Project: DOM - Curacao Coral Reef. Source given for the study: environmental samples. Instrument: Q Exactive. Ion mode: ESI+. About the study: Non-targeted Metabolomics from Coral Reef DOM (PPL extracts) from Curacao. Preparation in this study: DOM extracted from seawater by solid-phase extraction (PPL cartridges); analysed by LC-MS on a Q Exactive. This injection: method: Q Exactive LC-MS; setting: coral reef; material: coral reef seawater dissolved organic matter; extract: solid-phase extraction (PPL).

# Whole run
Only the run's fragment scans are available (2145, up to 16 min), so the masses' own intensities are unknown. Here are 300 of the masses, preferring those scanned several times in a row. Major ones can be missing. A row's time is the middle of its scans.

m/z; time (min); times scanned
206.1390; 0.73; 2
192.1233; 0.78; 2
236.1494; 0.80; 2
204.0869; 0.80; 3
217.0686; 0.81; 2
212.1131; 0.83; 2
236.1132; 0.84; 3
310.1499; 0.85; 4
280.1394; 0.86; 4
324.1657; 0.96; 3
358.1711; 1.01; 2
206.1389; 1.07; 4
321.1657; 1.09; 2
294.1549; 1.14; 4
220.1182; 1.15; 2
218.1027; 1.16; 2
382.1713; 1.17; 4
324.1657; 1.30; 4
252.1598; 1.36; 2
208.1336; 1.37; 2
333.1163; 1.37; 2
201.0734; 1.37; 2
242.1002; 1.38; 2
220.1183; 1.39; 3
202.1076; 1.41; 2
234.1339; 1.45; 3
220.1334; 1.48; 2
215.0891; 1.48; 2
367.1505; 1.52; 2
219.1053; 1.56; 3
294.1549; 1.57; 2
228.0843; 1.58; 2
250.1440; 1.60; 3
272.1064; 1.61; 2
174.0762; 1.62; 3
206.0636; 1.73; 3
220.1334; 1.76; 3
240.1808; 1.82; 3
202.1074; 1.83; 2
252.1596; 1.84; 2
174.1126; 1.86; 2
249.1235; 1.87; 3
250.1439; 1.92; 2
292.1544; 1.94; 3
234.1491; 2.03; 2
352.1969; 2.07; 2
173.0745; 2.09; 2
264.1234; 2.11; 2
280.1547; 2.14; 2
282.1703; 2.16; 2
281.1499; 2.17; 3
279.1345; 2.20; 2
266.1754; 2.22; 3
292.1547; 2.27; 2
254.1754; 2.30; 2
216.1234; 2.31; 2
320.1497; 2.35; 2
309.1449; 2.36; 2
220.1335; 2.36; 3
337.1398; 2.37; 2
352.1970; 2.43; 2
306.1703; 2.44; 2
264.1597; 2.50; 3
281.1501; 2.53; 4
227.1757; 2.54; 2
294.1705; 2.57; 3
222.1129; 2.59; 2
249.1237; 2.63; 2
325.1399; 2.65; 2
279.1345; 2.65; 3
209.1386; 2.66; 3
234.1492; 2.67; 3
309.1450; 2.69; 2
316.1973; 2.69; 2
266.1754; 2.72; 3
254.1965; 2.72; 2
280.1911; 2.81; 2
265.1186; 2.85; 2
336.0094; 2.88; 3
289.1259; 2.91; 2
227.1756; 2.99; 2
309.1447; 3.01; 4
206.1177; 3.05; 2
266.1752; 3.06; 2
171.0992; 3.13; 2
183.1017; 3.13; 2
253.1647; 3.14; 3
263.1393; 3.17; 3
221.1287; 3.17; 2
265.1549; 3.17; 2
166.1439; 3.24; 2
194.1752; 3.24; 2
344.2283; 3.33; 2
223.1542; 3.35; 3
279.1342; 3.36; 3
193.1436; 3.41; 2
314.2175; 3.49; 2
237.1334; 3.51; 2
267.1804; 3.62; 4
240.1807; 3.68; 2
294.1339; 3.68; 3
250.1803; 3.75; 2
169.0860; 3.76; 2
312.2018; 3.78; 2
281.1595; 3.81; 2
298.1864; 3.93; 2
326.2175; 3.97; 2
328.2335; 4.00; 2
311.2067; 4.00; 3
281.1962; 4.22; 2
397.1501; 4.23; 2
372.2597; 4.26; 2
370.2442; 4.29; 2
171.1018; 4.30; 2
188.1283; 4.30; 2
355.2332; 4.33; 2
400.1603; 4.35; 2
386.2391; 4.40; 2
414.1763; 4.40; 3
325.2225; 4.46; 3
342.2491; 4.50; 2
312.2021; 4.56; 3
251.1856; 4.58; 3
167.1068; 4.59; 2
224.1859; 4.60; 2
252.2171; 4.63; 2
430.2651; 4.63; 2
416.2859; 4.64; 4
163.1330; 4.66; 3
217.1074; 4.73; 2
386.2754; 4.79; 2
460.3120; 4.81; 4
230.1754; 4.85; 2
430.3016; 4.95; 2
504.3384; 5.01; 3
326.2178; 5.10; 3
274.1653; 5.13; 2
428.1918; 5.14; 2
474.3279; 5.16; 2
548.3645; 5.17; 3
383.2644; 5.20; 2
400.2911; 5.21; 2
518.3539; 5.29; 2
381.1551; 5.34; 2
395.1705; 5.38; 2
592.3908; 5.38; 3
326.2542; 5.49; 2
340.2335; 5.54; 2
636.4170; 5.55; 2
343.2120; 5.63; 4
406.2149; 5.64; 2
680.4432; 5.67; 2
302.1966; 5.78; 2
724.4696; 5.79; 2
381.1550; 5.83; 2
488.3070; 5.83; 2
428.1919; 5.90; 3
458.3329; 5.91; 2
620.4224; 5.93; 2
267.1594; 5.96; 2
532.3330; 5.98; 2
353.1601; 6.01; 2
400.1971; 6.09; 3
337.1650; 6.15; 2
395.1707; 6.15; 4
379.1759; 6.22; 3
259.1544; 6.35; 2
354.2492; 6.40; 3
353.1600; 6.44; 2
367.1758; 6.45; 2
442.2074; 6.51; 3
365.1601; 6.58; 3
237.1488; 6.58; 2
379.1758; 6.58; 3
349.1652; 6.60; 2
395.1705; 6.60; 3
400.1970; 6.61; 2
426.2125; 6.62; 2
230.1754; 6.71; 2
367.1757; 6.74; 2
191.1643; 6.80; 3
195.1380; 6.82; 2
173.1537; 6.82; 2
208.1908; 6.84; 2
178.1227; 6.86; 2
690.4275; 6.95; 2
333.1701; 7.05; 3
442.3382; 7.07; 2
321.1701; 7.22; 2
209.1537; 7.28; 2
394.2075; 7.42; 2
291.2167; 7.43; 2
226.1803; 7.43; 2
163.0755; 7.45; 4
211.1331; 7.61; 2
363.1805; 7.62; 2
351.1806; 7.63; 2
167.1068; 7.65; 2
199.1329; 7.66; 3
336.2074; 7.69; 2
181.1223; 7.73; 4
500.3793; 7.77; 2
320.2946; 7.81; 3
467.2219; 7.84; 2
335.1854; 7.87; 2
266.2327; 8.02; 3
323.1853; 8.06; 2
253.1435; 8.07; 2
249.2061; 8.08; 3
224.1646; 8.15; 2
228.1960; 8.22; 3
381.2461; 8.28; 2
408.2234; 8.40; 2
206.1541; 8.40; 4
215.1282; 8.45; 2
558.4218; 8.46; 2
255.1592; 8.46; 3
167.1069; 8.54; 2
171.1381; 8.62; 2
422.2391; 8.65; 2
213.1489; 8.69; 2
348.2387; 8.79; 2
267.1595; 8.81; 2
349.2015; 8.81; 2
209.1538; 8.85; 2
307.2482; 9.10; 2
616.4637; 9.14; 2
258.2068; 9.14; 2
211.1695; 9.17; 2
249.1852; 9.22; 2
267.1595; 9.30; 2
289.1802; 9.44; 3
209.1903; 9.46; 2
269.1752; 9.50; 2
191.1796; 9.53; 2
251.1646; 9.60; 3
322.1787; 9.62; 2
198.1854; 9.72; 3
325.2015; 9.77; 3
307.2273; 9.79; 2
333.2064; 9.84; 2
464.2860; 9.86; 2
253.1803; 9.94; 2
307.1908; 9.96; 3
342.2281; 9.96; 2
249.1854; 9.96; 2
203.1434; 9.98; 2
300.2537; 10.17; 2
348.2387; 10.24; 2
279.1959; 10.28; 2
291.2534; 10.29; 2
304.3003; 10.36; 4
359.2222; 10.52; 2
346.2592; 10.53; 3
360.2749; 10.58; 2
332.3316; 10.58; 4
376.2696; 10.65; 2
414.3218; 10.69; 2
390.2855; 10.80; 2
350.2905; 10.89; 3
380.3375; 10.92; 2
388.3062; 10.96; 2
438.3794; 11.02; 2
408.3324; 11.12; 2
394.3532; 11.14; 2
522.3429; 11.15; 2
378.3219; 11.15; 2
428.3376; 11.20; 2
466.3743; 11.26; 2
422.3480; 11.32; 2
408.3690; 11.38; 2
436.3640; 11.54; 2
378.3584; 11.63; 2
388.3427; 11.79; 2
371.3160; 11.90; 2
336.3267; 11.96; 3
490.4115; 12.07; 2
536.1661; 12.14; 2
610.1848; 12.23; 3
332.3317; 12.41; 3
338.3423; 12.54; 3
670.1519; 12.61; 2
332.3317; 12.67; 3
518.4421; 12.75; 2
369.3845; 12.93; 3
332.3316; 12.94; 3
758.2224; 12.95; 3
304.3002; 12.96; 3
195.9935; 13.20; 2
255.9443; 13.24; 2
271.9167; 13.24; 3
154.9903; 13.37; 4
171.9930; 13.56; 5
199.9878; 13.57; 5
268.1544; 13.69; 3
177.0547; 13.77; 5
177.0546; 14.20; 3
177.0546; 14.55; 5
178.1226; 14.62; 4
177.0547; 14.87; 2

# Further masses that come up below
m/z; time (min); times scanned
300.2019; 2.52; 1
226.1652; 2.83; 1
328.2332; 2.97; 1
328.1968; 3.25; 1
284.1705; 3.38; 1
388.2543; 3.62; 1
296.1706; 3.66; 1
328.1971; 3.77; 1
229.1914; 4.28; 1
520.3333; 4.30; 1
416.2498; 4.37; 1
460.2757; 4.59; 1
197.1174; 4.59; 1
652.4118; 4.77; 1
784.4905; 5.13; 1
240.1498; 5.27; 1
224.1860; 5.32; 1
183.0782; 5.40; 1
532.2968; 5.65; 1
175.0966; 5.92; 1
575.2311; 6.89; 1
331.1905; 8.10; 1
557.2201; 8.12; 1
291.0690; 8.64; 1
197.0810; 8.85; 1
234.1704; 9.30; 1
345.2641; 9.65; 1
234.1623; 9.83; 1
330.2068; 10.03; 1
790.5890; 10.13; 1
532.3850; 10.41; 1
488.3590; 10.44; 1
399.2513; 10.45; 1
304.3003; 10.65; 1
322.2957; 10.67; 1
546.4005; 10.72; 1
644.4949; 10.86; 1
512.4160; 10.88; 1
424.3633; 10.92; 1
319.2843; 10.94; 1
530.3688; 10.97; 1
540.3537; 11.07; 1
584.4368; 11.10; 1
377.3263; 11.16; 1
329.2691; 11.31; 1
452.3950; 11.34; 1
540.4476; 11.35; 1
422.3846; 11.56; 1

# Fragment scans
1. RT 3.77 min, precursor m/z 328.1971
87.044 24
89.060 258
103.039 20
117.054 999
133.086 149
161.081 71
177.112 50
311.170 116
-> [M+NH4]+ of C13H26O8, probably COC(=O)COCCOCCOCCOCCOCCO. Estimated probability 0.73.
Possible structures for C13H26O8 [M+NH4]+ (probability):
COC(=O)COCCOCCOCCOCCOCCO 0.73
other 0.27
Peak assignments:
311.170 C13H27O8+ (loss of NH3)
177.112 C8H17O4+ (piece *CCOCCOCCOCCO)
161.081 C7H13O4+
133.086 C6H13O3+ (piece *CCOCCOCCO)
117.054 C5H9O3+
89.060 C4H9O2+ (piece *CCOCCO)

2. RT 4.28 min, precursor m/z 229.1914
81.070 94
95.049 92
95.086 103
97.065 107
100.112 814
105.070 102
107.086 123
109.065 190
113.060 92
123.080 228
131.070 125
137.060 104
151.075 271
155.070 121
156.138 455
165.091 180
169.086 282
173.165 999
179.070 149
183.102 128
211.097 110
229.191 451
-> [M+H]+ of C12H24N2O2; best candidate, uncertain: N-[6-(propanoylamino)hexyl]propanamide, CCC(=O)NCCCCCCNC(=O)CC. Estimated probability 0.52.
Possible structures for C12H24N2O2 [M+H]+ (probability):
N-[6-(propanoylamino)hexyl]propanamide, CCC(=O)NCCCCCCNC(=O)CC 0.52
other 0.48
Peak assignments:
229.191 C12H25N2O2+ (precursor)
173.165 C9H21N2O+ (loss of C3H4O)
156.138 C9H18NO+ (loss of C3H7NO)
123.080 C8H11O+
113.060 C6H9O2+
109.065 C7H9O+
107.086 C8H11+
105.070 C8H9+
100.112 C6H14N+
97.065 C6H9O+
95.086 C7H11+
95.049 C6H7O+
81.070 C6H9+

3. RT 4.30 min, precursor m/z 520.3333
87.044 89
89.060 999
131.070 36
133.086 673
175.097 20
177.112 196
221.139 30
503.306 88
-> C22H46O12, seen as [M+NH4]+. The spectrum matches undecaethylene glycol, OCCOCCOCCOCCOCCOCCOCCOCCOCCOCCOCCO (MSI level 2).
Peak assignments:
503.306 C22H47O12+ (loss of NH3)
221.139 C10H21O5+ (piece *CCOCCOCCOCCOCCO)
177.112 C8H17O4+ (piece *CCOCCOCCOCCO)
175.097 C8H15O4+
133.086 C6H13O3+ (piece *CCOCCOCCO)
131.070 C6H11O3+
89.060 C4H9O2+ (piece *CCOCCO)
87.044 C4H7O2+

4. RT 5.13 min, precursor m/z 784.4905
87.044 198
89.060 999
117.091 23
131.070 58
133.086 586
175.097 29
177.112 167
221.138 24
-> [M+NH4]+ of C34H70O18, probably HO-PEG17-OH, OCCOCCOCCOCCOCCOCCOCCOCCOCCOCCOCCOCCOCCOCCOCCOCCOCCO. Estimated probability 0.87.
Possible structures for C34H70O18 [M+NH4]+ (probability):
HO-PEG17-OH, OCCOCCOCCOCCOCCOCCOCCOCCOCCOCCOCCOCCOCCOCCOCCOCCOCCO 0.87
other 0.13
Peak assignments:
177.112 C8H17O4+ (piece *CCOCCOCCOCCO)
133.086 C6H13O3+ (piece *CCOCCOCCO)
131.070 C6H11O3+
89.060 C4H9O2+ (piece *CCOCCO)
87.044 C4H7O2+

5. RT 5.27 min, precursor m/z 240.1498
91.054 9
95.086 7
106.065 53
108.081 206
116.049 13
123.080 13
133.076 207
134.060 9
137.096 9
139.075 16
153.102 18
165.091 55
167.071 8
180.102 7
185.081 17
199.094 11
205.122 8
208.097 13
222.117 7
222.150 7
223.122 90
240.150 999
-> [M+H]+ of C15H17N3: Ditolylguanidine, Cc1ccccc1N=C(N)Nc1ccccc1C, or an isomer much like it. Estimated probability 0.93.
Possible structures for C15H17N3 [M+H]+ (probability):
Ditolylguanidine, Cc1ccccc1N=C(N)Nc1ccccc1C 0.40
other 0.60
Peak assignments:
240.150 C15H18N3+ (precursor)
133.076 C8H9N2+
116.049 C8H6N+
108.081 C7H10N+
106.065 C7H8N+
91.054 C7H7+

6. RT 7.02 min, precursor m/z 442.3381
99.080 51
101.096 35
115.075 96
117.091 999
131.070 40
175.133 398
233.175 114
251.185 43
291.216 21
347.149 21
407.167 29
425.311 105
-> [M+NH4]+ of C21H44O8, probably PPG (7), CC(O)COC(C)COC(C)COC(C)COC(C)COC(C)COC(C)CO. Estimated probability 0.75. Class: Organooxygen compounds.
Possible structures for C21H44O8 [M+NH4]+ (probability):
PPG (7), CC(O)COC(C)COC(C)COC(C)COC(C)COC(C)COC(C)CO 0.75
CC(O)COCC(C)OCC(C)OCC(C)OCC(C)OCC(C)OCC(C)O 0.04
other 0.21
Peak assignments:
425.311 C21H45O8+ (loss of NH3)
251.185 C12H27O5+
233.175 C12H25O4+
175.133 C9H19O3+
131.070 C6H11O3+
117.091 C6H13O2+
115.075 C6H11O2+
99.080 C6H11O+

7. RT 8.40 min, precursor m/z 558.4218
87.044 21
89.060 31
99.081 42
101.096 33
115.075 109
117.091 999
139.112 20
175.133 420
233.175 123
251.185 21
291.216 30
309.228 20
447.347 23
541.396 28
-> [M+NH4]+ of C27H56O10; best candidate, uncertain: PPG (9), CC(O)COC(C)COC(C)COC(C)COC(C)COC(C)COC(C)COC(C)COC(C)CO. Estimated probability 0.67. Class: Organooxygen compounds.
Possible structures for C27H56O10 [M+NH4]+ (probability):
PPG (9), CC(O)COC(C)COC(C)COC(C)COC(C)COC(C)COC(C)COC(C)COC(C)CO 0.67
other 0.33
Peak assignments:
233.175 C12H25O4+
175.133 C9H19O3+
117.091 C6H13O2+
115.075 C6H11O2+
99.081 C6H11O+

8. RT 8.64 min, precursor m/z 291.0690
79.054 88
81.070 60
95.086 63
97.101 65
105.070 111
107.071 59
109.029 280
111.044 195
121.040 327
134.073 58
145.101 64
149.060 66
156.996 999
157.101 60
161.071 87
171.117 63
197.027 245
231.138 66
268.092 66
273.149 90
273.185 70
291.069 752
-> Tentatively 4-((4-(Allyloxy)phenyl)sulfonyl)phenol, C=CCOc1ccc(S(=O)(=O)c2ccc(O)cc2)cc1 or a related isomer (C15H14O4S, [M+H]+). Estimated probability 0.55.
Possible structures for C15H14O4S [M+H]+ (probability):
4-((4-(Allyloxy)phenyl)sulfonyl)phenol, C=CCOc1ccc(S(=O)(=O)c2ccc(O)cc2)cc1 0.18
4-(4-hydroxyphenyl)sulfonyl-2-prop-2-enylphenol, C=CCc1cc(S(=O)(=O)c2ccc(O)cc2)ccc1O 0.10
other 0.72
Peak assignments:
291.069 C15H15O4S+ (precursor)
197.027 C9H9O3S+ (loss of C6H6O)
171.117 C13H15+
157.101 C12H13+
156.996 C6H5O3S+
149.060 C9H9O2+
145.101 C11H13+
111.044 C6H7O2+
109.029 C6H5O2+
105.070 C8H9+
95.086 C7H11+
81.070 C6H9+
79.054 C6H7+

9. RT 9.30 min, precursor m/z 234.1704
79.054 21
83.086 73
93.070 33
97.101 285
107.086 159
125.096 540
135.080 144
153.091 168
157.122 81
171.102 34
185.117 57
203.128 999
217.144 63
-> [M+NH4]+ of C11H20O4; best candidate, uncertain: Dimethyl azelate, COC(=O)CCCCCCCC(=O)OC. Estimated probability 0.52.
Possible structures for C11H20O4 [M+NH4]+ (probability):
Dimethyl azelate, COC(=O)CCCCCCCC(=O)OC 0.52
10-Methoxy-10-oxodecanoic acid, COC(=O)CCCCCCCCC(=O)O 0.06
other 0.42
Peak assignments:
217.144 C11H21O4+ (loss of NH3)
203.128 C10H19O4+ (loss of CH5N)
185.117 C10H17O3+
157.122 C9H17O2+ (loss of C2H7NO2)
153.091 C9H13O2+
135.080 C9H11O+
125.096 C8H13O+
107.086 C8H11+
97.101 C7H13+
83.086 C6H11+

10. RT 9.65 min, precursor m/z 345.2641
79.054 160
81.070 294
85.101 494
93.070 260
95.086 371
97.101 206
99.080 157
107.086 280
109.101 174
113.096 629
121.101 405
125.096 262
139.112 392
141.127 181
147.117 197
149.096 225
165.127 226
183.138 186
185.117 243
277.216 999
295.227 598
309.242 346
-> Tentatively the lipid FA 18:1;O3 methyl ester (C19H36O5, [M+H]+). Estimated probability 0.54.
Peak assignments:
309.242 C19H33O3+ (loss of 2 H2O)
295.227 C18H31O3+
277.216 C18H29O2+
185.117 C10H17O3+
183.138 C11H19O2+
165.127 C11H17O+
149.096 C10H13O+
147.117 C11H15+
141.127 C9H17O+
139.112 C9H15O+
125.096 C8H13O+
121.101 C9H13+
113.096 C7H13O+
109.101 C8H13+
107.086 C8H11+
99.080 C6H11O+
97.101 C7H13+
95.086 C7H11+
93.070 C7H9+
85.101 C6H13+
81.070 C6H9+
79.054 C6H7+

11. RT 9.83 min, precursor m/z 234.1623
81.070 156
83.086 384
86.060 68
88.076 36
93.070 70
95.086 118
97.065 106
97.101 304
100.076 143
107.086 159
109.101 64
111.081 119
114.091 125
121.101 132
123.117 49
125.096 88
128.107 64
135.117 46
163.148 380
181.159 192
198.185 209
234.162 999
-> Tentatively 12-chlorododecanamide, NC(=O)CCCCCCCCCCCCl or a related isomer (C12H24ClNO, [M+H]+). Estimated probability 0.68.
Peak assignments:
234.162 C12H25ClNO+ (precursor)
198.185 C12H24NO+ (loss of HCl)
128.107 C7H14NO+
125.096 C8H13O+
123.117 C9H15+
121.101 C9H13+
114.091 C6H12NO+
111.081 C7H11O+
109.101 C8H13+
107.086 C8H11+
100.076 C5H10NO+
97.101 C7H13+
97.065 C6H9O+
95.086 C7H11+
93.070 C7H9+
88.076 C4H10NO+
86.060 C4H8NO+
83.086 C6H11+
81.070 C6H9+

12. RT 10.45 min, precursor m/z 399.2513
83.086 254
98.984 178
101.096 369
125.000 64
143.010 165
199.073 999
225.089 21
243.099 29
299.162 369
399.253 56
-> Tri(butoxyethyl)phosphate, C18H39O7P, [M+H]+, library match (level 2). SMILES CCCCOCCOP(=O)(OCCOCCCC)OCCOCCCC.
Peak assignments:
399.253 C18H40O7P+ (precursor)
299.162 C12H28O6P+ (piece *OP(=O)(OCCOCCCC)OCCOCCCC)
243.099 C8H20O6P+
225.089 C8H18O5P+
199.073 C6H16O5P+
143.010 C2H8O5P+
125.000 C2H6O4P+
101.096 C6H13O+ (piece *CCOCCCC)
98.984 H4O4P+
83.086 C6H11+

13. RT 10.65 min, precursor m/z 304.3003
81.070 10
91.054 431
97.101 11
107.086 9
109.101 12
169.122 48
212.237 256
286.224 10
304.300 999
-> [M]+ of C21H38N: Benzododecinium, CCCCCCCCCCCC[N+](C)(C)Cc1ccccc1, or an isomer much like it. Estimated probability 0.96.
Peak assignments:
304.300 C21H38N+ (precursor)
212.237 C14H30N+ (loss of C7H8)
91.054 C7H7+

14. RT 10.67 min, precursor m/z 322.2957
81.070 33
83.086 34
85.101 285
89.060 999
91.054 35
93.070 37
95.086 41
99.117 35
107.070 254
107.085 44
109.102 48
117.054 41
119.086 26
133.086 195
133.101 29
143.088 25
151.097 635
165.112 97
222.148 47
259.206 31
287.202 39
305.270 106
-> Tentatively 2-[2-(2-undecoxyethoxy)ethoxy]ethanol, CCCCCCCCCCCOCCOCCOCCO or a related isomer (C17H36O4, [M+NH4]+). Estimated probability 0.66.
Peak assignments:
165.112 C7H17O4+
151.097 C6H15O4+
117.054 C5H9O3+
109.102 C8H13+
107.085 C8H11+
107.070 C4H11O3+
95.086 C7H11+
85.101 C6H13+

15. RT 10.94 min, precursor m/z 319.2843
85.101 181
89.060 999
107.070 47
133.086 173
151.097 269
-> Triethylene Glycol Monododecyl Ether, C18H38O4, [M+H]+, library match (level 2). SMILES CCCCCCCCCCCCOCCOCCOCCO Chain, branch and double-bond positions are not determined.
Peak assignments:
151.097 C6H15O4+
107.070 C4H11O3+
85.101 C6H13+

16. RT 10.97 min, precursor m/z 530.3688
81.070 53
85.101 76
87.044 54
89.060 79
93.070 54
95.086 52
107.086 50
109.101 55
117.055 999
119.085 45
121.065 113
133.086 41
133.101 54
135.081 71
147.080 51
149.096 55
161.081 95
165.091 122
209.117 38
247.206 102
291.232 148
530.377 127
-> Tentatively CCCCCCCCCc1ccc(OCCOCCOCCOCCOCCOCC(=O)OC)cc1 or a related isomer (C28H48O8, [M+NH4]+). Estimated probability 0.51.
Possible structures for C28H48O8 [M+NH4]+ (probability):
CCCCCCCCCc1ccc(OCCOCCOCCOCCOCCOCC(=O)OC)cc1 0.27
CCCCCCC(C)(C)c1ccc(OCCOCCOCCOCCOCCOCC(=O)OC)cc1 (in silico) 0.09
other 0.64
Peak assignments:
291.232 C19H31O2+
247.206 C17H27O+
165.091 C10H13O2+
161.081 C7H13O4+
149.096 C10H13O+
147.080 C10H11O+
135.081 C9H11O+
133.101 C10H13+
121.065 C8H9O+
119.085 C9H11+
117.055 C5H9O3+
109.101 C8H13+
107.086 C8H11+
95.086 C7H11+
93.070 C7H9+
87.044 C4H7O2+
85.101 C6H13+
81.070 C6H9+

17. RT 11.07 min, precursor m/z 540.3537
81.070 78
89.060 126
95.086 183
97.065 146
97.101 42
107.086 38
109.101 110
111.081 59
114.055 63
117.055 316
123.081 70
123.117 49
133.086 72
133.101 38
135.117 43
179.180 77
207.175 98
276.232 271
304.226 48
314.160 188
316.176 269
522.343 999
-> [M+H]+ of C29H49NO8; best candidate, uncertain: Methyl tumonoate B, CCCCCCCC=C(C)C(O)C(C)C(=O)N1CCCC1C(=O)OC(C(=O)OC(C)C(=O)OC)C(C)CC. Estimated probability 0.53.
Possible structures for C29H49NO8 [M+H]+ (probability):
Methyl tumonoate B, CCCCCCCC=C(C)C(O)C(C)C(=O)N1CCCC1C(=O)OC(C(=O)OC(C)C(=O)OC)C(C)CC 0.53
other 0.47
Peak assignments:
522.343 C29H48NO7+ (loss of H2O)
316.176 C15H26NO6+
314.160 C15H24NO6+
304.226 C19H30NO2+
276.232 C18H30NO+
207.175 C14H23O+
179.180 C13H23+
135.117 C10H15+
123.117 C9H15+
123.081 C8H11O+
117.055 C5H9O3+
114.055 C5H8NO2+
111.081 C7H11O+
109.101 C8H13+
97.101 C7H13+
97.065 C6H9O+
95.086 C7H11+
81.070 C6H9+

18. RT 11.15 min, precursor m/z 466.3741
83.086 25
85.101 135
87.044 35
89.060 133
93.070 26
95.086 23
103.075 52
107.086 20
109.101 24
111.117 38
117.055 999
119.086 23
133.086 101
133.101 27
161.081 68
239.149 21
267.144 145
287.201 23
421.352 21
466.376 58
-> Tentatively CCCCCCCCCCCCCOCCOCCOCCOCCOCC(=O)OC or a related isomer (C24H48O7, [M+NH4]+). Estimated probability 0.51.
Possible structures for C24H48O7 [M+NH4]+ (probability):
CCCCCCCCCCCCCOCCOCCOCCOCCOCC(=O)OC 0.29
other 0.71
Peak assignments:
466.376 C24H52NO7+ (precursor)
267.144 C11H23O7+
161.081 C7H13O4+
117.055 C5H9O3+
103.075 C5H11O2+
85.101 C6H13+

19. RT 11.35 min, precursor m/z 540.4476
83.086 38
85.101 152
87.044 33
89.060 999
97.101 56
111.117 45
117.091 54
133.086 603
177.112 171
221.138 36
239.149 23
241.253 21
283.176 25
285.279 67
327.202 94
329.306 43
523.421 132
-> Tentatively CCCCCCCCCCCCCCOCCOCCOCCOCCOCCOCCOCCO or a related isomer (C28H58O8, [M+NH4]+). Estimated probability 0.53. Class: Organooxygen compounds.
Peak assignments:
523.421 C28H59O8+ (loss of NH3)
327.202 C14H31O8+
285.279 C18H37O2+
117.091 C6H13O2+
111.117 C8H15+
97.101 C7H13+
85.101 C6H13+

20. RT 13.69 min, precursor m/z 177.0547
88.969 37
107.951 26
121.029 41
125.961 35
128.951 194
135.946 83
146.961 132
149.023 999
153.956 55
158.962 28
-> [M+H-H2O]+ of C10H10O4; best candidate, uncertain: Monoethyl phthalate, CCOC(=O)c1ccccc1C(=O)O. Estimated probability 0.56.
Possible structures for C10H10O4 [M+H-H2O]+ (probability):
Monoethyl phthalate, CCOC(=O)c1ccccc1C(=O)O 0.56
other 0.44
Peak assignments:
149.023 C8H5O3+ (loss of C2H4)
121.029 C7H5O2+ (loss of C3H4O)

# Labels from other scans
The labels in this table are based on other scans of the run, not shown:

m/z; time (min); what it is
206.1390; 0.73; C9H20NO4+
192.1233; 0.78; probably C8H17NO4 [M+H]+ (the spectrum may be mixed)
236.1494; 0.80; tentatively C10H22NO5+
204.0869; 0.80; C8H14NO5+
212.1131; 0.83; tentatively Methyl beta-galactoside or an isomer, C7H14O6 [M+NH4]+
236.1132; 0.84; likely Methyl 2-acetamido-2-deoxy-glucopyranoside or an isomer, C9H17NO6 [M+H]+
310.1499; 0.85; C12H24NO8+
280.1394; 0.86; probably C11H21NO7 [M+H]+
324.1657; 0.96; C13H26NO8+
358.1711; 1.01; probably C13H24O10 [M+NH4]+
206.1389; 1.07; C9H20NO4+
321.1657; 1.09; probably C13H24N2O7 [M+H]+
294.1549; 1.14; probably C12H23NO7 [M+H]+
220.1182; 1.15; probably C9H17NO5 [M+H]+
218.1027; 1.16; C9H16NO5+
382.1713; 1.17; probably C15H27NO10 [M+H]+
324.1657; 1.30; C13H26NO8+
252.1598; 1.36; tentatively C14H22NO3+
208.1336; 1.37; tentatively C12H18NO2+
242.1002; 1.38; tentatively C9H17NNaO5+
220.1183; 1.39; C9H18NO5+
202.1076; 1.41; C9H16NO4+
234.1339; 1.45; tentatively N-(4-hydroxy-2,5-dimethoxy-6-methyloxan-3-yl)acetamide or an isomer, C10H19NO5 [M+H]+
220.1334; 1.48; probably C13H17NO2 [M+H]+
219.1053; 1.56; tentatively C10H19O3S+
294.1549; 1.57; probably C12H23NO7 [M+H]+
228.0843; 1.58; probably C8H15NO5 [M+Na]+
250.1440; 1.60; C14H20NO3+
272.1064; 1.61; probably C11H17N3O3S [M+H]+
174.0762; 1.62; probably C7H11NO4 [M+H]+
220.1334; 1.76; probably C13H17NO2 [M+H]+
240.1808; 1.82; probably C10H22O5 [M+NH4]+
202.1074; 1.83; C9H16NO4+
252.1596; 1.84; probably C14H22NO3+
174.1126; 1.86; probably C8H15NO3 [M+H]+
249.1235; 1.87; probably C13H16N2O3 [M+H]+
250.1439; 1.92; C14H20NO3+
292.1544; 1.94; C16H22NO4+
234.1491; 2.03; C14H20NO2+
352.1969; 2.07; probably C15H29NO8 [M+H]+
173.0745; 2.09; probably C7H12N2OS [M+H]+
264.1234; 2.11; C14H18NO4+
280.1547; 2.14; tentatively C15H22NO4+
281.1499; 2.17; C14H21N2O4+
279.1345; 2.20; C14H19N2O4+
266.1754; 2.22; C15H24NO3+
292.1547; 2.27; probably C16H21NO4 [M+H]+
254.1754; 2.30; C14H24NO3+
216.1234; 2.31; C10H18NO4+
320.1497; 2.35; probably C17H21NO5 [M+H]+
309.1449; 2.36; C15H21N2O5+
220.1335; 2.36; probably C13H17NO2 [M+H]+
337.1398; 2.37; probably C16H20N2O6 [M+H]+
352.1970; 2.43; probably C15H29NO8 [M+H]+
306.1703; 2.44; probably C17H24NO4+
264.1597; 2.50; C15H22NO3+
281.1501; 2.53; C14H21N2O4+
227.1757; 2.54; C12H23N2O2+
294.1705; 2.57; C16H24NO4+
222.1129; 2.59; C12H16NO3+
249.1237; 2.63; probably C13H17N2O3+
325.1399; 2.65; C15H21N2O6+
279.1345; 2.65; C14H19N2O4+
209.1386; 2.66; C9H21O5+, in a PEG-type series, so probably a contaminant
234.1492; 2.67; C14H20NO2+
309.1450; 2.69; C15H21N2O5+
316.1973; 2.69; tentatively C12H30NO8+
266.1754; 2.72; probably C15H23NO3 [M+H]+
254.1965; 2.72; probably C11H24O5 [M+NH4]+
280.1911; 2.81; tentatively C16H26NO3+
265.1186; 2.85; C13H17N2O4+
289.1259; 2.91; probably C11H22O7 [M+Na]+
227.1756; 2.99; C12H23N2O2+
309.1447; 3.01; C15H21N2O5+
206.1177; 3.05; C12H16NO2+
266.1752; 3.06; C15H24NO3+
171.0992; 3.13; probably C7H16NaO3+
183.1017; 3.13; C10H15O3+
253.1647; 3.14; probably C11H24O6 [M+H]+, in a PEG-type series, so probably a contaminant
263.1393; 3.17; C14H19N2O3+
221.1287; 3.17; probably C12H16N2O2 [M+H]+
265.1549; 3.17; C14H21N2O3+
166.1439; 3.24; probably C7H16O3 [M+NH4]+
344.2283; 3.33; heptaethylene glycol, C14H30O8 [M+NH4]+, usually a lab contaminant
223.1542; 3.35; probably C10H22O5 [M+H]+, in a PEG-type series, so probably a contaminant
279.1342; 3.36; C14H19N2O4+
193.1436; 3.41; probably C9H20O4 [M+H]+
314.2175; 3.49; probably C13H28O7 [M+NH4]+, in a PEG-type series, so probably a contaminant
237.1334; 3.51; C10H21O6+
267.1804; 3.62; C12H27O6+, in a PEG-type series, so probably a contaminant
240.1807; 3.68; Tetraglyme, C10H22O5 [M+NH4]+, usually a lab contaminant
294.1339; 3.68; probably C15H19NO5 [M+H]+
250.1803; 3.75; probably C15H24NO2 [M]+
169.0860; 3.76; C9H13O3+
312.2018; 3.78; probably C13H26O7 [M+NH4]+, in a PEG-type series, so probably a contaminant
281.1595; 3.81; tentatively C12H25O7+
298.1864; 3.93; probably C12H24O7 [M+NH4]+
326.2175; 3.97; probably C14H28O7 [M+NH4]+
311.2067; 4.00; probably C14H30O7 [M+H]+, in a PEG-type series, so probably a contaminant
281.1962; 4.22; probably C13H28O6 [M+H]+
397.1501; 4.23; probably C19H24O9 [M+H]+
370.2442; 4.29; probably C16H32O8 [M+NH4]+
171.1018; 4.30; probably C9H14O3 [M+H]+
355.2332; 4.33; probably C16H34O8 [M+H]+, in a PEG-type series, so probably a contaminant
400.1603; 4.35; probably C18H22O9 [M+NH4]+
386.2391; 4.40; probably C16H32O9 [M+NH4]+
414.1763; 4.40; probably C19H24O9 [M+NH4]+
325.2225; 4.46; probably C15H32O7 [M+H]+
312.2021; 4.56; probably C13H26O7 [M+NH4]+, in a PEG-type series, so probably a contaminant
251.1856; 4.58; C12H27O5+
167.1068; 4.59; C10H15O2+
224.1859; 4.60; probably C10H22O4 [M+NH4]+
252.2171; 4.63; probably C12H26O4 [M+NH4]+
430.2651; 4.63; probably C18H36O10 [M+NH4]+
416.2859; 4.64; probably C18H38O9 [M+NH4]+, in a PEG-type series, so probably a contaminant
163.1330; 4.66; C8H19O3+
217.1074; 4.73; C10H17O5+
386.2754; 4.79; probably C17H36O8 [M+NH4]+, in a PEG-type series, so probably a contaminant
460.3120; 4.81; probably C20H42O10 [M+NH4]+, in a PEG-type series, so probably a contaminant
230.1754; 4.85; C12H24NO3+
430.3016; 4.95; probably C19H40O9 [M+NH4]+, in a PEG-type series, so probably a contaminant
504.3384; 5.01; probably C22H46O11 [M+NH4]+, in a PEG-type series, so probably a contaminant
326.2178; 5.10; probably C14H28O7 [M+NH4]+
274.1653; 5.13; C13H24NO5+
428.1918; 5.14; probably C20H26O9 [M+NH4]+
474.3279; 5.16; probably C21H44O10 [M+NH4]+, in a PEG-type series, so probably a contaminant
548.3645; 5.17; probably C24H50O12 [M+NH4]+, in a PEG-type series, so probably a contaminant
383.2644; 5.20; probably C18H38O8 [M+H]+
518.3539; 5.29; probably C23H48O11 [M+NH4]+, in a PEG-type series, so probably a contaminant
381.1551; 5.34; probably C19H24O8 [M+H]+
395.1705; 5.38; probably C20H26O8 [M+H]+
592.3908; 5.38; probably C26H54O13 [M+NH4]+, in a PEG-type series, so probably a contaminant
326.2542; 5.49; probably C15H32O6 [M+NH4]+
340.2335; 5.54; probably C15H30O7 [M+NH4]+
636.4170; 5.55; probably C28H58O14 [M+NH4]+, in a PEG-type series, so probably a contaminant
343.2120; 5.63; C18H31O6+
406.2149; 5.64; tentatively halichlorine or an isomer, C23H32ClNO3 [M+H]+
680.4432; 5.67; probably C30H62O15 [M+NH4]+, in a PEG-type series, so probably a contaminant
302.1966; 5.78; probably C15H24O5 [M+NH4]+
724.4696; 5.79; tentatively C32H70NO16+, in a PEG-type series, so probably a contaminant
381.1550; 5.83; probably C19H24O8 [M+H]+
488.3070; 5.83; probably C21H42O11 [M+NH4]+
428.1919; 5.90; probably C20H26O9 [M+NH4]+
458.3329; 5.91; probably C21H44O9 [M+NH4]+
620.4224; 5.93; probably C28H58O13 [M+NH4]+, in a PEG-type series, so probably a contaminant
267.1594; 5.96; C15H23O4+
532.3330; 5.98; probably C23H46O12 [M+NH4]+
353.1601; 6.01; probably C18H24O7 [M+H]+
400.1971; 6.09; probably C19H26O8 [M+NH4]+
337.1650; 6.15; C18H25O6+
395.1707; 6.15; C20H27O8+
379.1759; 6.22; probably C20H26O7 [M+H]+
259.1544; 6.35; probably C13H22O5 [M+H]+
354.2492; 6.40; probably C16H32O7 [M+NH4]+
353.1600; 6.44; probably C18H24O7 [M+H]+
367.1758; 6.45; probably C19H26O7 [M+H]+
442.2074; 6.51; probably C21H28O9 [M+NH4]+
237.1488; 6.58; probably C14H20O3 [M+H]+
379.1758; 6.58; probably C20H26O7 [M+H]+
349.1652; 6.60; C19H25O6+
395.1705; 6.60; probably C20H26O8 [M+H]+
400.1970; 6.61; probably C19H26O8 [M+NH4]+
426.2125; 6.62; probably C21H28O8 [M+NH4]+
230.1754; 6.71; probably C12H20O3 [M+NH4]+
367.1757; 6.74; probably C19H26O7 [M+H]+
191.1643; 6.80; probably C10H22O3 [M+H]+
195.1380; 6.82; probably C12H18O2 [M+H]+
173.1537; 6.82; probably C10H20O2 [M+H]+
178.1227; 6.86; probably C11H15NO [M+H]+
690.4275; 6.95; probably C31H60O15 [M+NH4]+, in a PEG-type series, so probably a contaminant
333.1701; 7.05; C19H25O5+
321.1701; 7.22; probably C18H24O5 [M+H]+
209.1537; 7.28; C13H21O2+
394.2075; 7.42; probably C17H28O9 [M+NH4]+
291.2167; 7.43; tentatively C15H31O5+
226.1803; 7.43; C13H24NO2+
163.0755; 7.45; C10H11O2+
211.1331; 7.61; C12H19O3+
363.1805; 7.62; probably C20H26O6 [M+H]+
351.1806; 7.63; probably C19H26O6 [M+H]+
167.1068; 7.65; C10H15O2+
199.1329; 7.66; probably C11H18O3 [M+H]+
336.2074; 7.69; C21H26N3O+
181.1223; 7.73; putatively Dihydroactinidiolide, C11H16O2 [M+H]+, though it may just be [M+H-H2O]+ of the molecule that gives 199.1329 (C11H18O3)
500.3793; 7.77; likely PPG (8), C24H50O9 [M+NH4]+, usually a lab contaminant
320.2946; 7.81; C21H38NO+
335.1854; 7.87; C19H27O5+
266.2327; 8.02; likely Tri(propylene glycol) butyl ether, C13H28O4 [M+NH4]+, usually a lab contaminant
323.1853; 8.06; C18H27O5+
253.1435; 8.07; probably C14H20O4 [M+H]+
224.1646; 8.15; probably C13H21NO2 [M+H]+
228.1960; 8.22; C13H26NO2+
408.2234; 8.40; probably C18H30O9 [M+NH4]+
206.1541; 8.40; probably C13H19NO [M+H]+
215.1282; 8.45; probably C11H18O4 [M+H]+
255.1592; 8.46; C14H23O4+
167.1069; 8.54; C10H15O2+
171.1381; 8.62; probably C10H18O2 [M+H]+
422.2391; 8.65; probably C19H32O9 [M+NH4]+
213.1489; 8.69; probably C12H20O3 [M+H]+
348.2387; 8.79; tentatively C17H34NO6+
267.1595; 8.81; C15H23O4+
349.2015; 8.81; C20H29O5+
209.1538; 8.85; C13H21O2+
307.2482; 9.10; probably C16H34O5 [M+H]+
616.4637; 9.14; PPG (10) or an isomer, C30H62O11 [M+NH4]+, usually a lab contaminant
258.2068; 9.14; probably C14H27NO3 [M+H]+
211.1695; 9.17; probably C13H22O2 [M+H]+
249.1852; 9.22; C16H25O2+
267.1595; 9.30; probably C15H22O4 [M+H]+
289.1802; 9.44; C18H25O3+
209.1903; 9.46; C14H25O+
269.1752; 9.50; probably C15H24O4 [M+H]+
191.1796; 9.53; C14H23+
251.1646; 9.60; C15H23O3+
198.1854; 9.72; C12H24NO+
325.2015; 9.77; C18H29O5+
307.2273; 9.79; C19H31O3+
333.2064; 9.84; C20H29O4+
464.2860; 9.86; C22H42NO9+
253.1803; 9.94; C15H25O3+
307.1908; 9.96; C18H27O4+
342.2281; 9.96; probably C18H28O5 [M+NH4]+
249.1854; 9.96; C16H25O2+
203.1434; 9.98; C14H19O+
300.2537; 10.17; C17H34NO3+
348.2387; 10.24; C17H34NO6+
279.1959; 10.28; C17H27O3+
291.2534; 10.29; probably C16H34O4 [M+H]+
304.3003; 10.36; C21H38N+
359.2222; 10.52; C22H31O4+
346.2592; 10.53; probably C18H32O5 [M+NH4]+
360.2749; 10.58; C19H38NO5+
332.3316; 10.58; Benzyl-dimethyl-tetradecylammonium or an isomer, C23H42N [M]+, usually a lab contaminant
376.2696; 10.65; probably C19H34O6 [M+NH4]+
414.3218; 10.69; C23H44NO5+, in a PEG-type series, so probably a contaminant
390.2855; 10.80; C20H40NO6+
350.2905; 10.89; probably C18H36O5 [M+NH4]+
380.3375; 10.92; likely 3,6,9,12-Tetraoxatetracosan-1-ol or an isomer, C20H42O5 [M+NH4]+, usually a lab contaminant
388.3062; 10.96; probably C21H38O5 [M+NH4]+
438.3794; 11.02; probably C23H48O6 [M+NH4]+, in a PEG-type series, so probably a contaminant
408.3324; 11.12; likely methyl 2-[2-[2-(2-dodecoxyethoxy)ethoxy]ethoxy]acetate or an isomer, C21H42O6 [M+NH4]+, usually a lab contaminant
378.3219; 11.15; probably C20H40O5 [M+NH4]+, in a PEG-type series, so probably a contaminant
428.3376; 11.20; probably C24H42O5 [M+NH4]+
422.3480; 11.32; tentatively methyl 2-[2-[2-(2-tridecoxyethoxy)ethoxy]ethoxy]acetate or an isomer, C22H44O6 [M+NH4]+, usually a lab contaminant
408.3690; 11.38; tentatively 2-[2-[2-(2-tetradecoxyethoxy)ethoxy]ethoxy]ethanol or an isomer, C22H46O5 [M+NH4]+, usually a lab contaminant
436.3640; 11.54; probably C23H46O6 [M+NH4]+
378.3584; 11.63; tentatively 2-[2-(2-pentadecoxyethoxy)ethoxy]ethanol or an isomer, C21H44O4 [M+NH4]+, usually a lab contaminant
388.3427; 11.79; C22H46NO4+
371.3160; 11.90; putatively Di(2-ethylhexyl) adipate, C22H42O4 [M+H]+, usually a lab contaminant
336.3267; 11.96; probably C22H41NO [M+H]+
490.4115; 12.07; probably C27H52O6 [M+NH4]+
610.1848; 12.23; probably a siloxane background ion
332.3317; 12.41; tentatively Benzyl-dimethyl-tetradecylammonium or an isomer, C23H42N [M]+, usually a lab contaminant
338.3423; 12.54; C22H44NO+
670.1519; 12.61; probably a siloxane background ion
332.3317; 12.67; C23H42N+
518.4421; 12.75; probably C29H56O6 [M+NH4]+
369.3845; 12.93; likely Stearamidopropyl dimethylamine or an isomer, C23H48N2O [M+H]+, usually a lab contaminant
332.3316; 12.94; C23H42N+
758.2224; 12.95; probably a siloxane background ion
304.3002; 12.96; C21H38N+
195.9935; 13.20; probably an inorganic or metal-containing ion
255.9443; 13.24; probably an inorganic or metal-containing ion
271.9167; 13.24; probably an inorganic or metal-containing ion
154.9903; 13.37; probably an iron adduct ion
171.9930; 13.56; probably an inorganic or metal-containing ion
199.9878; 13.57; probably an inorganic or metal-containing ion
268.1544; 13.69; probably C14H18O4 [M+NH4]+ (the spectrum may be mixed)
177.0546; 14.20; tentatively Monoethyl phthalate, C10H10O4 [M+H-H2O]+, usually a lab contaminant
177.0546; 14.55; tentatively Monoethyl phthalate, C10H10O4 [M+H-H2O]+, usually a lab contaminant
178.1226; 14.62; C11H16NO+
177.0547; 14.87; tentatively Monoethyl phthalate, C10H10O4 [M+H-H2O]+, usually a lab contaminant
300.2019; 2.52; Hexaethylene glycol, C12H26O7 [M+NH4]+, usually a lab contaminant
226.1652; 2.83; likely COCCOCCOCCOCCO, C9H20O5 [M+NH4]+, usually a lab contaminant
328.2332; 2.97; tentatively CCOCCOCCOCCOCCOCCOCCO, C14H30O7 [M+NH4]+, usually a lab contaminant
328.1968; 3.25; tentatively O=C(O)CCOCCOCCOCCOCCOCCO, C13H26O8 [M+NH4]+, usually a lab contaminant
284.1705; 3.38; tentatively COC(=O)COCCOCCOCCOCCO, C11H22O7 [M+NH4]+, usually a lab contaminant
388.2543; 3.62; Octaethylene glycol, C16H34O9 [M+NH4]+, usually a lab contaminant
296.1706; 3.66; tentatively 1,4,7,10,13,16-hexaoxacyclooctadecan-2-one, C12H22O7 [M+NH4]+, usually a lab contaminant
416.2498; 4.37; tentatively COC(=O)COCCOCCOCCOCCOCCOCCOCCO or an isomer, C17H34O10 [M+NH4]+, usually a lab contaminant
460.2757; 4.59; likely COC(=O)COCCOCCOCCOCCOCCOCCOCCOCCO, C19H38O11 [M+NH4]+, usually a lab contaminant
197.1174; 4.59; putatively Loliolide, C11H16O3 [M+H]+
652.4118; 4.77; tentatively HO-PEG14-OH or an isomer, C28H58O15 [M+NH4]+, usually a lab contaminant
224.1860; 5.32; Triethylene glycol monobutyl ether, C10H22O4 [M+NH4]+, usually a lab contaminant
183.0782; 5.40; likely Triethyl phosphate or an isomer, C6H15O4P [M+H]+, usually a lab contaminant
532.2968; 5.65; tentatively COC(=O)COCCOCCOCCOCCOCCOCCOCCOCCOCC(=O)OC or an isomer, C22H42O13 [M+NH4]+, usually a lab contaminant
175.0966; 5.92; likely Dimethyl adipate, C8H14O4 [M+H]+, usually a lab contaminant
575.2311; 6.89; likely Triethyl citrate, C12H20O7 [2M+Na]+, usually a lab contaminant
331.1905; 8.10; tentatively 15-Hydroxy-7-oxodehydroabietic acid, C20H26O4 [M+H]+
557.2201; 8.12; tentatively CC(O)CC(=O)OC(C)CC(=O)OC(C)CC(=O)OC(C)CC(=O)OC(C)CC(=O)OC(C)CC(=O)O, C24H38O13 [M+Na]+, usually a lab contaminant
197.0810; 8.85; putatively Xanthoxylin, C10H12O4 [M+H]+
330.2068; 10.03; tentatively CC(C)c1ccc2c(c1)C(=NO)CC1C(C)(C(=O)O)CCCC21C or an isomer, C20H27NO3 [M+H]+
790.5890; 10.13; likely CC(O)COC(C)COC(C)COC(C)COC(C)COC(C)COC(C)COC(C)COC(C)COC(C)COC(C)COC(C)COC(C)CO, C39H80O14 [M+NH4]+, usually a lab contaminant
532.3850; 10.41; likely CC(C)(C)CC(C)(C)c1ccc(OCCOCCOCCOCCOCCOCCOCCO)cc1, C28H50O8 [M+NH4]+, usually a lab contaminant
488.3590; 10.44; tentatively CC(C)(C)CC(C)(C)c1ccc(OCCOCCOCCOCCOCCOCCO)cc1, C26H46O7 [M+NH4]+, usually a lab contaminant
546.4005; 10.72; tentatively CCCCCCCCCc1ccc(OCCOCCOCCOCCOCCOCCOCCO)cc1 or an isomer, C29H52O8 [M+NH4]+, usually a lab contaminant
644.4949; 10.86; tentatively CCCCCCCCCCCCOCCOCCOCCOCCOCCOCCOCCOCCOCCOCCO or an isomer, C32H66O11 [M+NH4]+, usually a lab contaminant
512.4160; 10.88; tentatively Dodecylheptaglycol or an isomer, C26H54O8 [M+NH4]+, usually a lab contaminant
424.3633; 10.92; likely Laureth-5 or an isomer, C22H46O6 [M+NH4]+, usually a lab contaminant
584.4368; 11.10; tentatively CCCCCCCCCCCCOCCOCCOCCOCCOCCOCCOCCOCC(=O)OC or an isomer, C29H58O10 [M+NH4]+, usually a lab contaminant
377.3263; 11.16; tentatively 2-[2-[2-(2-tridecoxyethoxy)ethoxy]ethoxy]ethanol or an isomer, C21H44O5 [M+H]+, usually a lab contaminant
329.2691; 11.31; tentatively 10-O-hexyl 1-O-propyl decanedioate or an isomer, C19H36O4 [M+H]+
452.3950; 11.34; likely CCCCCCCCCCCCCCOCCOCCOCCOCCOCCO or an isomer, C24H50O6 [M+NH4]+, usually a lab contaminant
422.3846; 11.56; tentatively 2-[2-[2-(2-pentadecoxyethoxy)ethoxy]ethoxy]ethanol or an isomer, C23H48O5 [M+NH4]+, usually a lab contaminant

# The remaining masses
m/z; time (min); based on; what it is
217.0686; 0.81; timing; probably [M+Na]+ of the molecule that gives 212.1131 (tentatively Methyl beta-galactoside or an isomer)
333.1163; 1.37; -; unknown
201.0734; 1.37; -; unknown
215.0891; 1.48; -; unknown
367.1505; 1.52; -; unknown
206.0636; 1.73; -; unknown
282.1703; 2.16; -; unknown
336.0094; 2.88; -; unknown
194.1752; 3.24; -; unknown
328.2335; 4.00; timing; probably [M+NH4]+ of the molecule that gives 311.2067 (C14H30O7), in a PEG-type series, so probably a contaminant
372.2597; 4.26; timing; probably [M+NH4]+ of the molecule that gives 355.2332 (C16H34O8), in a PEG-type series, so probably a contaminant
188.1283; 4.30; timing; probably [M+NH4]+ of the molecule that gives 171.1018 (C9H14O3)
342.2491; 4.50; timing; probably [M+NH4]+ of the molecule that gives 325.2225 (C15H32O7)
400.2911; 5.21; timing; probably [M+NH4]+ of the molecule that gives 383.2644 (C18H38O8)
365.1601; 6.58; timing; probably [M+H-H2O]+ of the molecule that gives 400.1970 (C19H26O8)
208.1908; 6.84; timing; probably [M+NH4]+ of the molecule that gives 191.1643 (C10H22O3)
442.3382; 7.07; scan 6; likely PPG (7), C21H44O8 [M+NH4]+, usually a lab contaminant
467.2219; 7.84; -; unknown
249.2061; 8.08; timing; probably [M+H]+ of the molecule that gives 266.2327 (likely Tri(propylene glycol) butyl ether), usually a lab contaminant
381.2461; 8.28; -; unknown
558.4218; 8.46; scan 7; tentatively PPG (9), C27H56O10 [M+NH4]+, usually a lab contaminant
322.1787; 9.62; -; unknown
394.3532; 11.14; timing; probably [M+NH4]+ of the molecule that gives 377.3263 (C21H44O5), usually a lab contaminant
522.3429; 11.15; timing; probably [M+H-H2O]+ of the molecule that gives 540.3537 (tentatively Methyl tumonoate B)
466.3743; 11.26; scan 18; tentatively CCCCCCCCCCCCCOCCOCCOCCOCCOCC(=O)OC or an isomer, C24H48O7 [M+NH4]+, usually a lab contaminant
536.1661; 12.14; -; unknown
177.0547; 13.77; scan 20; tentatively Monoethyl phthalate, C10H10O4 [M+H-H2O]+, usually a lab contaminant
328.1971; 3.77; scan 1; likely COC(=O)COCCOCCOCCOCCOCCO, C13H26O8 [M+NH4]+, usually a lab contaminant
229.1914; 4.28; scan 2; tentatively N-[6-(propanoylamino)hexyl]propanamide, C12H24N2O2 [M+H]+
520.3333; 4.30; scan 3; putatively undecaethylene glycol, C22H46O12 [M+NH4]+, usually a lab contaminant
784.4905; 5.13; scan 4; likely HO-PEG17-OH, C34H70O18 [M+NH4]+, usually a lab contaminant
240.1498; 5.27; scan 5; Ditolylguanidine or an isomer, C15H17N3 [M+H]+, usually a lab contaminant
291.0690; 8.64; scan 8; tentatively 4-((4-(Allyloxy)phenyl)sulfonyl)phenol or an isomer, C15H14O4S [M+H]+, usually a lab contaminant
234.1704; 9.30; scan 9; tentatively Dimethyl azelate, C11H20O4 [M+NH4]+
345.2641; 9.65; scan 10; tentatively FA 18:1;O3 methyl ester, C19H36O5 [M+H]+
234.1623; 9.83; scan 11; tentatively 12-chlorododecanamide or an isomer, C12H24ClNO [M+H]+
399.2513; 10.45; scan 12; putatively Tri(butoxyethyl)phosphate, C18H39O7P [M+H]+, usually a lab contaminant
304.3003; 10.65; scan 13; Benzododecinium or an isomer, C21H38N [M]+, usually a lab contaminant
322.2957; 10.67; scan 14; tentatively 2-[2-(2-undecoxyethoxy)ethoxy]ethanol or an isomer, C17H36O4 [M+NH4]+, usually a lab contaminant
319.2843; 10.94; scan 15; putatively Triethylene Glycol Monododecyl Ether or an isomer, C18H38O4 [M+H]+, usually a lab contaminant
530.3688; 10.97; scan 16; tentatively CCCCCCCCCc1ccc(OCCOCCOCCOCCOCCOCC(=O)OC)cc1 or an isomer, C28H48O8 [M+NH4]+, usually a lab contaminant
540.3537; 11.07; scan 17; tentatively Methyl tumonoate B, C29H49NO8 [M+H]+
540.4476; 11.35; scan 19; tentatively CCCCCCCCCCCCCCOCCOCCOCCOCCOCCOCCOCCO or an isomer, C28H58O8 [M+NH4]+, usually a lab contaminant

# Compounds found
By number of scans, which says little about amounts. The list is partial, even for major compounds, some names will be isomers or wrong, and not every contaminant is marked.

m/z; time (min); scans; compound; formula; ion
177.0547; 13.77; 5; tentatively Monoethyl phthalate, usually a lab contaminant; C10H10O4; [M+H-H2O]+
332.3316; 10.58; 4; Benzyl-dimethyl-tetradecylammonium or an isomer, usually a lab contaminant; C23H42N; [M]+
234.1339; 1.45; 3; tentatively N-(4-hydroxy-2,5-dimethoxy-6-methyloxan-3-yl)acetamide or an isomer; C10H19NO5; [M+H]+
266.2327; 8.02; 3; likely Tri(propylene glycol) butyl ether, usually a lab contaminant; C13H28O4; [M+NH4]+
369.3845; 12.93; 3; likely Stearamidopropyl dimethylamine or an isomer, usually a lab contaminant; C23H48N2O; [M+H]+
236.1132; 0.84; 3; likely Methyl 2-acetamido-2-deoxy-glucopyranoside or an isomer; C9H17NO6; [M+H]+
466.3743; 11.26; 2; tentatively CCCCCCCCCCCCCOCCOCCOCCOCCOCC(=O)OC or an isomer, usually a lab contaminant; C24H48O7; [M+NH4]+
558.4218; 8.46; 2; tentatively PPG (9), usually a lab contaminant; C27H56O10; [M+NH4]+
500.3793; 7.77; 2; likely PPG (8), usually a lab contaminant; C24H50O9; [M+NH4]+
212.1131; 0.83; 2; tentatively Methyl beta-galactoside or an isomer; C7H14O6; [M+NH4]+
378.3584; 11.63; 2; tentatively 2-[2-(2-pentadecoxyethoxy)ethoxy]ethanol or an isomer, usually a lab contaminant; C21H44O4; [M+NH4]+
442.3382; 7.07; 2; likely PPG (7), usually a lab contaminant; C21H44O8; [M+NH4]+
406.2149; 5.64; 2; tentatively halichlorine or an isomer; C23H32ClNO3; [M+H]+
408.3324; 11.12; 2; likely methyl 2-[2-[2-(2-dodecoxyethoxy)ethoxy]ethoxy]acetate or an isomer, usually a lab contaminant; C21H42O6; [M+NH4]+
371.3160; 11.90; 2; putatively Di(2-ethylhexyl) adipate, usually a lab contaminant; C22H42O4; [M+H]+
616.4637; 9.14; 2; PPG (10) or an isomer, usually a lab contaminant; C30H62O11; [M+NH4]+
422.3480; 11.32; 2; tentatively methyl 2-[2-[2-(2-tridecoxyethoxy)ethoxy]ethoxy]acetate or an isomer, usually a lab contaminant; C22H44O6; [M+NH4]+
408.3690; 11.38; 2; tentatively 2-[2-[2-(2-tetradecoxyethoxy)ethoxy]ethoxy]ethanol or an isomer, usually a lab contaminant; C22H46O5; [M+NH4]+
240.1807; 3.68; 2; Tetraglyme, usually a lab contaminant; C10H22O5; [M+NH4]+
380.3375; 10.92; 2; likely 3,6,9,12-Tetraoxatetracosan-1-ol or an isomer, usually a lab contaminant; C20H42O5; [M+NH4]+
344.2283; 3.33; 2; heptaethylene glycol, usually a lab contaminant; C14H30O8; [M+NH4]+
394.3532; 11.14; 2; tentatively 2-[2-[2-(2-tridecoxyethoxy)ethoxy]ethoxy]ethanol or an isomer, usually a lab contaminant; C21H44O5; probably [M+NH4]+
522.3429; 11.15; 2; tentatively Methyl tumonoate B; C29H49NO8; probably [M+H-H2O]+
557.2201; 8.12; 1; tentatively CC(O)CC(=O)OC(C)CC(=O)OC(C)CC(=O)OC(C)CC(=O)OC(C)CC(=O)OC(C)CC(=O)O, usually a lab contaminant; C24H38O13; [M+Na]+
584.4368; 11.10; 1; tentatively CCCCCCCCCCCCOCCOCCOCCOCCOCCOCCOCCOCC(=O)OC or an isomer, usually a lab contaminant; C29H58O10; [M+NH4]+
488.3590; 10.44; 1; tentatively CC(C)(C)CC(C)(C)c1ccc(OCCOCCOCCOCCOCCOCCO)cc1, usually a lab contaminant; C26H46O7; [M+NH4]+
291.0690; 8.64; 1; tentatively 4-((4-(Allyloxy)phenyl)sulfonyl)phenol or an isomer, usually a lab contaminant; C15H14O4S; [M+H]+
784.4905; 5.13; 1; likely HO-PEG17-OH, usually a lab contaminant; C34H70O18; [M+NH4]+
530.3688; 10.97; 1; tentatively CCCCCCCCCc1ccc(OCCOCCOCCOCCOCCOCC(=O)OC)cc1 or an isomer, usually a lab contaminant; C28H48O8; [M+NH4]+
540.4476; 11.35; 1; tentatively CCCCCCCCCCCCCCOCCOCCOCCOCCOCCOCCOCCO or an isomer, usually a lab contaminant; C28H58O8; [M+NH4]+
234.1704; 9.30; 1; tentatively Dimethyl azelate; C11H20O4; [M+NH4]+
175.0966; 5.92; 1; likely Dimethyl adipate, usually a lab contaminant; C8H14O4; [M+H]+
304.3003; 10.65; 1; Benzododecinium or an isomer, usually a lab contaminant; C21H38N; [M]+
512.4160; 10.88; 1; tentatively Dodecylheptaglycol or an isomer, usually a lab contaminant; C26H54O8; [M+NH4]+
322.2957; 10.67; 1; tentatively 2-[2-(2-undecoxyethoxy)ethoxy]ethanol or an isomer, usually a lab contaminant; C17H36O4; [M+NH4]+
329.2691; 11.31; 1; tentatively 10-O-hexyl 1-O-propyl decanedioate or an isomer; C19H36O4; [M+H]+
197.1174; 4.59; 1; putatively Loliolide; C11H16O3; [M+H]+
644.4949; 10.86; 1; tentatively CCCCCCCCCCCCOCCOCCOCCOCCOCCOCCOCCOCCOCCOCCO or an isomer, usually a lab contaminant; C32H66O11; [M+NH4]+
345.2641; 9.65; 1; tentatively FA 18:1;O3 methyl ester; C19H36O5; [M+H]+
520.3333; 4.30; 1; putatively undecaethylene glycol, usually a lab contaminant; C22H46O12; [M+NH4]+
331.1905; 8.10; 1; tentatively 15-Hydroxy-7-oxodehydroabietic acid; C20H26O4; [M+H]+
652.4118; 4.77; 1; tentatively HO-PEG14-OH or an isomer, usually a lab contaminant; C28H58O15; [M+NH4]+
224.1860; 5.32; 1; Triethylene glycol monobutyl ether, usually a lab contaminant; C10H22O4; [M+NH4]+
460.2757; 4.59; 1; likely COC(=O)COCCOCCOCCOCCOCCOCCOCCOCCO, usually a lab contaminant; C19H38O11; [M+NH4]+
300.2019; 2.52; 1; Hexaethylene glycol, usually a lab contaminant; C12H26O7; [M+NH4]+
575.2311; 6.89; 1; likely Triethyl citrate, usually a lab contaminant; C12H20O7; [2M+Na]+
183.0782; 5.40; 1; likely Triethyl phosphate or an isomer, usually a lab contaminant; C6H15O4P; [M+H]+
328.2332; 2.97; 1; tentatively CCOCCOCCOCCOCCOCCOCCO, usually a lab contaminant; C14H30O7; [M+NH4]+
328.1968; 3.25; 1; tentatively O=C(O)CCOCCOCCOCCOCCOCCO, usually a lab contaminant; C13H26O8; [M+NH4]+
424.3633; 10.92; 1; likely Laureth-5 or an isomer, usually a lab contaminant; C22H46O6; [M+NH4]+
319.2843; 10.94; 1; putatively Triethylene Glycol Monododecyl Ether or an isomer, usually a lab contaminant; C18H38O4; [M+H]+
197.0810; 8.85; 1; putatively Xanthoxylin; C10H12O4; [M+H]+
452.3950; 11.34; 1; likely CCCCCCCCCCCCCCOCCOCCOCCOCCOCCO or an isomer, usually a lab contaminant; C24H50O6; [M+NH4]+
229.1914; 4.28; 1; tentatively N-[6-(propanoylamino)hexyl]propanamide; C12H24N2O2; [M+H]+
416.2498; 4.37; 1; tentatively COC(=O)COCCOCCOCCOCCOCCOCCOCCO or an isomer, usually a lab contaminant; C17H34O10; [M+NH4]+
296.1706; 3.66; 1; tentatively 1,4,7,10,13,16-hexaoxacyclooctadecan-2-one, usually a lab contaminant; C12H22O7; [M+NH4]+
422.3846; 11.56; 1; tentatively 2-[2-[2-(2-pentadecoxyethoxy)ethoxy]ethoxy]ethanol or an isomer, usually a lab contaminant; C23H48O5; [M+NH4]+
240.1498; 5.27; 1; Ditolylguanidine or an isomer, usually a lab contaminant; C15H17N3; [M+H]+
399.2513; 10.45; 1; putatively Tri(butoxyethyl)phosphate, usually a lab contaminant; C18H39O7P; [M+H]+
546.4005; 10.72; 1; tentatively CCCCCCCCCc1ccc(OCCOCCOCCOCCOCCOCCOCCO)cc1 or an isomer, usually a lab contaminant; C29H52O8; [M+NH4]+
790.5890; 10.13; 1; likely CC(O)COC(C)COC(C)COC(C)COC(C)COC(C)COC(C)COC(C)COC(C)COC(C)COC(C)COC(C)COC(C)CO, usually a lab contaminant; C39H80O14; [M+NH4]+
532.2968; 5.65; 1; tentatively COC(=O)COCCOCCOCCOCCOCCOCCOCCOCCOCC(=O)OC or an isomer, usually a lab contaminant; C22H42O13; [M+NH4]+
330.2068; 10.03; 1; tentatively CC(C)c1ccc2c(c1)C(=NO)CC1C(C)(C(=O)O)CCCC21C or an isomer; C20H27NO3; [M+H]+
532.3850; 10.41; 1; likely CC(C)(C)CC(C)(C)c1ccc(OCCOCCOCCOCCOCCOCCOCCO)cc1, usually a lab contaminant; C28H50O8; [M+NH4]+
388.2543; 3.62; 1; Octaethylene glycol, usually a lab contaminant; C16H34O9; [M+NH4]+
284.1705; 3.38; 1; tentatively COC(=O)COCCOCCOCCOCCO, usually a lab contaminant; C11H22O7; [M+NH4]+
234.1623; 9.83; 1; tentatively 12-chlorododecanamide or an isomer; C12H24ClNO; [M+H]+
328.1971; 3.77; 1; likely COC(=O)COCCOCCOCCOCCOCCO, usually a lab contaminant; C13H26O8; [M+NH4]+
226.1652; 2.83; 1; likely COCCOCCOCCOCCO, usually a lab contaminant; C9H20O5; [M+NH4]+